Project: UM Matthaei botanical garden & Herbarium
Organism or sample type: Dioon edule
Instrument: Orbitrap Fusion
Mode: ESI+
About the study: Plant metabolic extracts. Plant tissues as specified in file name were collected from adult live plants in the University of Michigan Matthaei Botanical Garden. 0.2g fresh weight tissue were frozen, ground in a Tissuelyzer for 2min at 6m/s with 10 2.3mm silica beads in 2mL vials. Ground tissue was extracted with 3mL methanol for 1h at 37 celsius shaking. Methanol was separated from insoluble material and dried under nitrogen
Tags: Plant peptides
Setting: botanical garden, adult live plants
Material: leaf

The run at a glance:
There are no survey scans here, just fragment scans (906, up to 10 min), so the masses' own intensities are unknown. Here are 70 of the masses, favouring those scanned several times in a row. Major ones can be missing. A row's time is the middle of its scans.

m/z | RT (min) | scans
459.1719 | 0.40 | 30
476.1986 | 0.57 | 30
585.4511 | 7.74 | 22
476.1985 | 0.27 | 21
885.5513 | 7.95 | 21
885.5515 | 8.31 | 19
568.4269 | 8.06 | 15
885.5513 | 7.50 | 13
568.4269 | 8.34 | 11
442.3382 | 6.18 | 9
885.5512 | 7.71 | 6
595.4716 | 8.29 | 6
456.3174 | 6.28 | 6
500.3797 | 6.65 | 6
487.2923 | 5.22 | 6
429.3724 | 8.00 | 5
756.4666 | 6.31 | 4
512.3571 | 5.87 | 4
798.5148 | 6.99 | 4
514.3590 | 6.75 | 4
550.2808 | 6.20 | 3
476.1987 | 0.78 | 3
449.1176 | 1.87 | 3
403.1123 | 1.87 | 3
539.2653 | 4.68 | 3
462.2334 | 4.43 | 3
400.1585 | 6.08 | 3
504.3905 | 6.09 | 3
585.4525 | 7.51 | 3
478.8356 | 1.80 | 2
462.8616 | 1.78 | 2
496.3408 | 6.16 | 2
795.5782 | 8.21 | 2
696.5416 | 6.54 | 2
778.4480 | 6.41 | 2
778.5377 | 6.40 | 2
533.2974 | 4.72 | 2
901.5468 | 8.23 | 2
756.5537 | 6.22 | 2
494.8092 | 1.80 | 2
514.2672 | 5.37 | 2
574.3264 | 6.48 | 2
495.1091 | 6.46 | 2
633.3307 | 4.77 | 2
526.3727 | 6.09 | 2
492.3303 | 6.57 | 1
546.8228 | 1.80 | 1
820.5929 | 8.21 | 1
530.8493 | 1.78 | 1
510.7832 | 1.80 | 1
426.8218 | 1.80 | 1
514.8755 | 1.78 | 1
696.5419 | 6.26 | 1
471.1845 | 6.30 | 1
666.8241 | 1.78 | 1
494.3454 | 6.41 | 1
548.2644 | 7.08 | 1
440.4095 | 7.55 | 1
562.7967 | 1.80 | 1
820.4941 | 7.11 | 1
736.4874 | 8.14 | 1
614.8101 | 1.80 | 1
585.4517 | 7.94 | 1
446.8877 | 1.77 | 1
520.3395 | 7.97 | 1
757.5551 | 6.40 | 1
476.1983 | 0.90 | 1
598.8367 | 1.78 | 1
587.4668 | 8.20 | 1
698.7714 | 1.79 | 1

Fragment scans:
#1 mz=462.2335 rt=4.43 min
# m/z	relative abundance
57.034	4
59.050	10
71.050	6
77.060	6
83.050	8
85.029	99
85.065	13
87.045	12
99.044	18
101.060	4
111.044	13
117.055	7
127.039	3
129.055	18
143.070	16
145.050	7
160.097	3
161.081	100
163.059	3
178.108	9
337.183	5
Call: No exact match. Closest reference: 2-Phenylethyl D-rutinoside, CC1OC(OCC2OC(OCCc3ccccc3)C(O)C(O)C2O)C(O)C(O)C1O ([M+NH4]+ 448.2177), shifted by +14.0157 (+CH2). So [M+NH4]+ of C21H32O10. The scaffold is a hypothesis.
Annotated peaks:
57.034: C3H5O+
59.050: C3H7O+
71.050: C4H7O+
83.050: C5H7O+
85.029: C4H5O2+
85.065: C5H9O+
87.045: C4H7O2+
99.044: C5H7O2+
101.060: C5H9O2+
111.044: C6H7O2+
117.055: C5H9O3+
127.039: C6H7O3+
129.055: C6H9O3+
143.070: C7H11O3+
145.050: C6H9O4+
160.097: C7H14NO3+
161.081: C7H13O4+
178.108: C7H16NO4+

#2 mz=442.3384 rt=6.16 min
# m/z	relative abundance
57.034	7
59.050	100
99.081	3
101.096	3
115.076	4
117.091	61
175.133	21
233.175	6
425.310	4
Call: Likely PPG (7), CC(O)COC(C)COC(C)COC(C)COC(C)COC(C)COC(C)CO (C21H44O8, [M+NH4]+). Class: Organooxygen compounds.
Chance of each structure for C21H44O8 [M+NH4]+:
PPG (7), CC(O)COC(C)COC(C)COC(C)COC(C)COC(C)COC(C)CO: 0.86
CC(O)COCC(C)OCC(C)OCC(C)OCC(C)OCC(C)OCC(C)O: 0.03
not listed: 0.11
Annotated peaks:
57.034: C3H5O+
59.050: C3H7O+
117.091: C6H13O2+
175.133: C9H19O3+
233.175: C12H25O4+

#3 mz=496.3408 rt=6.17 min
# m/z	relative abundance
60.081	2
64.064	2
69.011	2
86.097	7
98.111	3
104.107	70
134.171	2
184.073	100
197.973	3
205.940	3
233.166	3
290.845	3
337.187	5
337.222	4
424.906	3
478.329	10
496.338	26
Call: lysophosphatidylcholine; LPC 16:0; C24H50NO7P; [M+H]+. The spectrum gives chain length, not branching or attachment site.
Annotated peaks:
86.097: C5H12N+
104.107: C5H14NO+
184.073: C5H15NO4P+
478.329: C24H49NO6P+ loss of H2O
496.338: C24H51NO7P+ (precursor)

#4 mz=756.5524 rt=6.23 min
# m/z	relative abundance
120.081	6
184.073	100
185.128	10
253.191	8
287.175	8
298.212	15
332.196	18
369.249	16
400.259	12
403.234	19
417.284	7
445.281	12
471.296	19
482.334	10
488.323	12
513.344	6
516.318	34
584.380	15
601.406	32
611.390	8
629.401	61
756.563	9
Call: Level 3: PC 34:3 | C42H78NO8P | [M+H]+. Sum composition; the individual chains are not resolved.
Annotated peaks:
120.081: C8H10N+
184.073: C5H15NO4P+
756.563: C42H79NO8P+ (precursor)

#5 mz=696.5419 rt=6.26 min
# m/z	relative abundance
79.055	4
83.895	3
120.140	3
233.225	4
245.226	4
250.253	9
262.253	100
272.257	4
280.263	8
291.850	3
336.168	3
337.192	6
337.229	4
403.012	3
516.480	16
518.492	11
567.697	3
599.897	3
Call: Likely formula C40H73NO8 ([M+H]+, ion C40H74NO8+).
Annotated peaks:
79.055: C6H7+
245.226: C18H29+
250.253: C17H32N+
262.253: C18H32N+
272.257: C16H34NO2+
280.263: C18H34NO+
516.480: C34H62NO2+
518.492: C34H64NO2+

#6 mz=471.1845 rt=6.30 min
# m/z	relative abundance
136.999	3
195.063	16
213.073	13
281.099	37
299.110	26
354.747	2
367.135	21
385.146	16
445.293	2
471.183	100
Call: Likely CC(O)CC(=O)OC(C)CC(=O)OC(C)CC(=O)OC(C)CC(=O)OC(C)CC(=O)O (C20H32O11, [M+Na]+).
Chance of each structure for C20H32O11 [M+Na]+:
CC(O)CC(=O)OC(C)CC(=O)OC(C)CC(=O)OC(C)CC(=O)OC(C)CC(=O)O: 0.78
not listed: 0.22
Annotated peaks:
195.063: C8H12NaO4+
213.073: C8H14NaO5+
281.099: C12H18NaO6+
299.110: C12H20NaO7+
367.135: C16H24NaO8+
385.146: C16H26NaO9+ loss of C4H6O2
471.183: C20H32NaO11+ (precursor)

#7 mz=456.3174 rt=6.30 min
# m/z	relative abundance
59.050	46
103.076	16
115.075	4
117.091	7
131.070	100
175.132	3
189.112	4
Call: Likely formula C21H42O9 ([M+NH4]+, ion C21H46NO9+).
Chance of each structure for C21H42O9 [M+NH4]+:
CC(O)COC(C)COC(C)COC(C)COC(C)COC(C)COC(C)C(=O)O (in silico): 0.15
CC(O)COC(C)COC(C)COC(C)COC(C)COC(C)COCCC(=O)O: 0.05
not listed: 0.80
Annotated peaks:
59.050: C3H7O+
103.076: C5H11O2+
117.091: C6H13O2+
131.070: C6H11O3+
189.112: C9H17O4+

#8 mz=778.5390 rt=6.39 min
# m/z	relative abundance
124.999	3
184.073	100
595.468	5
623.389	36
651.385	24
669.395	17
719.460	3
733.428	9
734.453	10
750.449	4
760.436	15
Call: Likely formula C44H76NO8P ([M+H]+, ion C44H77NO8P+).
Annotated peaks:
184.073: C5H15NO4P+

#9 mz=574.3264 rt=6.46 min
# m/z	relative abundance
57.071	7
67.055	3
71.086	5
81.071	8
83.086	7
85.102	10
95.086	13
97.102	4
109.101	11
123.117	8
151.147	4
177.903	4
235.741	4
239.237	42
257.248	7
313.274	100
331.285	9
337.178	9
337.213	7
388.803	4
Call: Tentatively the lipid SQMG 16:0 (C25H48O11S, [M+NH4]+).
Annotated peaks:
57.071: C4H9+
71.086: C5H11+
81.071: C6H9+
83.086: C6H11+
85.102: C6H13+
95.086: C7H11+
97.102: C7H13+
109.101: C8H13+
123.117: C9H15+
151.147: C11H19+
239.237: C16H31O+
257.248: C16H33O2+
313.274: C19H37O3+
331.285: C19H39O4+

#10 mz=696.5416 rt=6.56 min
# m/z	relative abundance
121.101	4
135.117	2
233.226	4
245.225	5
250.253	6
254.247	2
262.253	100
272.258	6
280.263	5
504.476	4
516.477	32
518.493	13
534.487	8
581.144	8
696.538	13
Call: Likely formula C40H73NO8 ([M+H]+, ion C40H74NO8+). Class: Sphingolipids.
Annotated peaks:
250.253: C17H32N+
262.253: C18H32N+
272.258: C16H34NO2+
280.263: C18H34NO+
516.477: C34H62NO2+
518.493: C34H64NO2+
534.487: C34H64NO3+
696.538: C40H74NO8+ (precursor)

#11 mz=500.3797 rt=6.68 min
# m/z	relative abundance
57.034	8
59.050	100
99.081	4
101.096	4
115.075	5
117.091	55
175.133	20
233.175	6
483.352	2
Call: Likely PPG (8), CC(O)COC(C)COC(C)COC(C)COC(C)COC(C)COC(C)COC(C)CO (C24H50O9, [M+NH4]+). Class: Organooxygen compounds.
Chance of each structure for C24H50O9 [M+NH4]+:
PPG (8), CC(O)COC(C)COC(C)COC(C)COC(C)COC(C)COC(C)COC(C)CO: 0.72
CC(O)COC(C)COC(C)COC(C)COCC(C)OCC(C)OCC(C)OCC(C)O: 0.06
not listed: 0.22
Annotated peaks:
57.034: C3H5O+
59.050: C3H7O+
115.075: C6H11O2+
117.091: C6H13O2+
175.133: C9H19O3+
233.175: C12H25O4+

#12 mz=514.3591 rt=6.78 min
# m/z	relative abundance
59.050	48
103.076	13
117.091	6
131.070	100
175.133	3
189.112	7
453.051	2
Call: Likely formula C24H48O10 ([M+NH4]+, ion C24H52NO10+).
Chance of each structure for C24H48O10 [M+NH4]+:
CC(O)COC(C)COC(C)COC(C)COC(C)COC(C)COC(C)COC(C)C(=O)O (in silico): 0.16
CC(O)COC(C)COC(C)COC(C)C(=O)OC(C)COC(C)COC(C)COC(C)CO: 0.08
CC(O)COC(C)COC(C)COC(C)COC(C)COC(C)COC(C)COCCC(=O)O: 0.04
not listed: 0.72
Annotated peaks:
59.050: C3H7O+
103.076: C5H11O2+
117.091: C6H13O2+
131.070: C6H11O3+
189.112: C9H17O4+

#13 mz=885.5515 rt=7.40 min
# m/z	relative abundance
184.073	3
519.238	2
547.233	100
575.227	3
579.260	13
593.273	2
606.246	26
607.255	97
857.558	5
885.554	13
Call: [M+H]+ of C55H72N4O6; a weak lead is Pheophytin-b, C=Cc1c(C)c2cc3nc(c4c5[nH]c(cc6nc(cc1[nH]2)C(C=O)=C6CC)c(C)c5C(=O)C4C(=O)OC)C(CCC(=O)OCC=C(C)CCCC(C)CCCC(C)CCCC(C)C)C3C or something close to it.
Annotated peaks:
547.233: C33H31N4O4+
579.260: C34H35N4O5+
606.246: C35H34N4O6+•
607.255: C35H35N4O6+
857.558: C54H73N4O5+ loss of CO
885.554: C55H73N4O6+ (precursor)

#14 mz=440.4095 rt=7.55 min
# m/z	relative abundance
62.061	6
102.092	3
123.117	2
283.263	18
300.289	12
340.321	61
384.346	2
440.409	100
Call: Likely formula C27H53NO3 ([M+H]+, ion C27H54NO3+).
Chance of each structure for C27H53NO3 [M+H]+:
CCCCCCCCCCCCCCCC(=O)OCCN1C(C)(C)CC(O)CC1(C)C (in silico): 0.20
not listed: 0.80
Annotated peaks:
62.061: C2H8NO+
102.092: C5H12NO+
283.263: C18H35O2+
300.289: C18H38NO2+
340.321: C21H42NO2+
440.409: C27H54NO3+ (precursor)

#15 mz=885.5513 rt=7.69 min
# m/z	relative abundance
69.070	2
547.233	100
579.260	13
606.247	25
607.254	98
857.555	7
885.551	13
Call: [M+H]+ of C55H72N4O6; a weak lead is Pheophytin-b, C=Cc1c(C)c2cc3nc(c4c5[nH]c(cc6nc(cc1[nH]2)C(C=O)=C6CC)c(C)c5C(=O)C4C(=O)OC)C(CCC(=O)OCC=C(C)CCCC(C)CCCC(C)CCCC(C)C)C3C or something close to it.
Annotated peaks:
547.233: C33H31N4O4+
579.260: C34H35N4O5+
606.247: C35H34N4O6+•
607.254: C35H35N4O6+
857.555: C54H73N4O5+ loss of CO
885.551: C55H73N4O6+ (precursor)

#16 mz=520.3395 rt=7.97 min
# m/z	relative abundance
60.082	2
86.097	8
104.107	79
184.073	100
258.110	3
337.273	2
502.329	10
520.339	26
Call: LPC 18:2, C26H50NO7P, [M+H]+; lysophosphatidylcholine by its class-specific fragments. The chain is known only by its carbons and double bonds.
Annotated peaks:
86.097: C5H12N+
104.107: C5H14NO+
184.073: C5H15NO4P+
502.329: C26H49NO6P+ loss of H2O
520.339: C26H51NO7P+ (precursor)

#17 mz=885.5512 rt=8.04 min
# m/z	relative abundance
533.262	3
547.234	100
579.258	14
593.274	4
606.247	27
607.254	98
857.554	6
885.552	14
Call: [M+H]+ of C55H72N4O6; a weak lead is Pheophytin-b, C=Cc1c(C)c2cc3nc(c4c5[nH]c(cc6nc(cc1[nH]2)C(C=O)=C6CC)c(C)c5C(=O)C4C(=O)OC)C(CCC(=O)OCC=C(C)CCCC(C)CCCC(C)CCCC(C)C)C3C or something close to it.
Annotated peaks:
547.234: C33H31N4O4+
579.258: C34H35N4O5+
606.247: C35H34N4O6+•
607.254: C35H35N4O6+
857.554: C54H73N4O5+ loss of CO
885.552: C55H73N4O6+ (precursor)

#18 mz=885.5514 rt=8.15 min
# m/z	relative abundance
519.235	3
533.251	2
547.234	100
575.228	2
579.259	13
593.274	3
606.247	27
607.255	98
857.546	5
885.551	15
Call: [M+H]+ of C55H72N4O6; a weak lead is Pheophytin-b, C=Cc1c(C)c2cc3nc(c4c5[nH]c(cc6nc(cc1[nH]2)C(C=O)=C6CC)c(C)c5C(=O)C4C(=O)OC)C(CCC(=O)OCC=C(C)CCCC(C)CCCC(C)CCCC(C)C)C3C or something close to it.
Annotated peaks:
547.234: C33H31N4O4+
579.259: C34H35N4O5+
606.247: C35H34N4O6+•
607.255: C35H35N4O6+
885.551: C55H73N4O6+ (precursor)

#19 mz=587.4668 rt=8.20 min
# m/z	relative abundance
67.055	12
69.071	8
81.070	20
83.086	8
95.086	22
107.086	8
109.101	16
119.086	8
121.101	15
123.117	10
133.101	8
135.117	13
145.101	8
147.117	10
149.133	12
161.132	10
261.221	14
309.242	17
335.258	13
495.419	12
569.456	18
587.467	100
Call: Likely formula C37H62O5 ([M+H]+, ion C37H63O5+).
Annotated peaks:
67.055: C5H7+
69.071: C5H9+
81.070: C6H9+
83.086: C6H11+
95.086: C7H11+
107.086: C8H11+
109.101: C8H13+
119.086: C9H11+
121.101: C9H13+
123.117: C9H15+
133.101: C10H13+
135.117: C10H15+
145.101: C11H13+
147.117: C11H15+
149.133: C11H17+
161.132: C12H17+
261.221: C18H29O+
309.242: C19H33O3+
335.258: C21H35O3+
495.419: C34H55O2+ loss of C3H8O3
569.456: C37H61O4+ loss of H2O
587.467: C37H63O5+ (precursor)

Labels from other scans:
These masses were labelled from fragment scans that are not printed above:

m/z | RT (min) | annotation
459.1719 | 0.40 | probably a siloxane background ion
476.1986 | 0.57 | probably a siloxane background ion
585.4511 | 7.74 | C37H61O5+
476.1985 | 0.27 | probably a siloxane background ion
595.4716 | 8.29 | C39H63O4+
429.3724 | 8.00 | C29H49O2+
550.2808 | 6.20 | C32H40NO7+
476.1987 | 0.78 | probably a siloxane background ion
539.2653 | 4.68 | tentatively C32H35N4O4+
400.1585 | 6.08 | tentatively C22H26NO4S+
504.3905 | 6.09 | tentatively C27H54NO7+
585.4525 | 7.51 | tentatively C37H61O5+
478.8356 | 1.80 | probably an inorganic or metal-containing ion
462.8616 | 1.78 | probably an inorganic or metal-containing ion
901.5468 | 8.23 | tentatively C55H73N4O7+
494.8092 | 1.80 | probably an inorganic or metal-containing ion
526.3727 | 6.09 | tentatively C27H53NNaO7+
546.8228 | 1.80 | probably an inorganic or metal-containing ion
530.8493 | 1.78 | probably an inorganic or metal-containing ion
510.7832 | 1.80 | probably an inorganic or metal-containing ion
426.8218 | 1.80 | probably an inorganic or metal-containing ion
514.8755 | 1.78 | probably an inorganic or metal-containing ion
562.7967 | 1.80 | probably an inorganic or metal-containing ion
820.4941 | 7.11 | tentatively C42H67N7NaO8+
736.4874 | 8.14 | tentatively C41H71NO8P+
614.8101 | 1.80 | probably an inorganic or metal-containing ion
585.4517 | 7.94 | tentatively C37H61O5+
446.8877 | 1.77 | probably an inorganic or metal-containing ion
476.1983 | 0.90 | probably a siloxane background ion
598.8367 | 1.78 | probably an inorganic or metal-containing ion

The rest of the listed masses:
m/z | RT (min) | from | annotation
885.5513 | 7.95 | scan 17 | tentatively Pheophytin-b or an isomer, C55H72N4O6 [M+H]+
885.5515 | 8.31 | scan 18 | tentatively Pheophytin-b or an isomer, C55H72N4O6 [M+H]+
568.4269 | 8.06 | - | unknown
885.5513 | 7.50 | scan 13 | tentatively Pheophytin-b or an isomer, C55H72N4O6 [M+H]+
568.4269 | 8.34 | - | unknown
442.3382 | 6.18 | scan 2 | likely PPG (7), C21H44O8 [M+NH4]+, usually a lab contaminant
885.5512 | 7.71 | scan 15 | tentatively Pheophytin-b or an isomer, C55H72N4O6 [M+H]+
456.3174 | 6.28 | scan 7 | probably C21H42O9 [M+NH4]+
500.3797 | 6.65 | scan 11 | likely PPG (8), C24H50O9 [M+NH4]+, usually a lab contaminant
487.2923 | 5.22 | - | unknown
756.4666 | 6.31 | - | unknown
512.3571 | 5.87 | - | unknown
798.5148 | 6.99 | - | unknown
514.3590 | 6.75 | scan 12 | probably C24H48O10 [M+NH4]+
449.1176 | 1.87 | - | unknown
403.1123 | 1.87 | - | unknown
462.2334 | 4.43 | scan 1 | probably C21H32O10 [M+NH4]+
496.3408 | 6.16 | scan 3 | LPC 16:0, C24H50NO7P [M+H]+
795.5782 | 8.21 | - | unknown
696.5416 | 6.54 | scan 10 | probably C40H73NO8 [M+H]+
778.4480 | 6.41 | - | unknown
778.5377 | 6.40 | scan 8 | probably C44H76NO8P [M+H]+
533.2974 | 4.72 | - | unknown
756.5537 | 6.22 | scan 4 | PC 34:3, C42H78NO8P [M+H]+
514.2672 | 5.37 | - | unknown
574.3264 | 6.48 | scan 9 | tentatively SQMG 16:0, C25H48O11S [M+NH4]+
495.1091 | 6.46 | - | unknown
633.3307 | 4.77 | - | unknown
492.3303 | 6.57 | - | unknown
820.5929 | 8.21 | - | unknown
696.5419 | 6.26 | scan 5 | probably C40H73NO8 [M+H]+
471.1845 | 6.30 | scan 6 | likely CC(O)CC(=O)OC(C)CC(=O)OC(C)CC(=O)OC(C)CC(=O)OC(C)CC(=O)O, C20H32O11 [M+Na]+
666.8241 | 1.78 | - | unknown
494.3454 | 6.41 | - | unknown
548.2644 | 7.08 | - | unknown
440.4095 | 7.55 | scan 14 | probably C27H53NO3 [M+H]+
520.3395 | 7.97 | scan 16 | LPC 18:2, C26H50NO7P [M+H]+
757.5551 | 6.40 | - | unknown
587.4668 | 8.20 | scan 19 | probably C37H62O5 [M+H]+
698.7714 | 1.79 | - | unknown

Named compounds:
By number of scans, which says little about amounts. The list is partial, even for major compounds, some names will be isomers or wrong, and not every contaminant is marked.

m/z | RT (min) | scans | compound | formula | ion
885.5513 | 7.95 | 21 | tentatively Pheophytin-b or an isomer | C55H72N4O6 | [M+H]+
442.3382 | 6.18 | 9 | likely PPG (7), usually a lab contaminant | C21H44O8 | [M+NH4]+
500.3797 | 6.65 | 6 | likely PPG (8), usually a lab contaminant | C24H50O9 | [M+NH4]+
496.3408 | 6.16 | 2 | LPC 16:0 | C24H50NO7P | [M+H]+
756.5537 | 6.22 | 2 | PC 34:3 | C42H78NO8P | [M+H]+
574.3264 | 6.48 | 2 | tentatively SQMG 16:0 | C25H48O11S | [M+NH4]+
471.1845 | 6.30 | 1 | likely CC(O)CC(=O)OC(C)CC(=O)OC(C)CC(=O)OC(C)CC(=O)OC(C)CC(=O)O | C20H32O11 | [M+Na]+
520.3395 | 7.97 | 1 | LPC 18:2 | C26H50NO7P | [M+H]+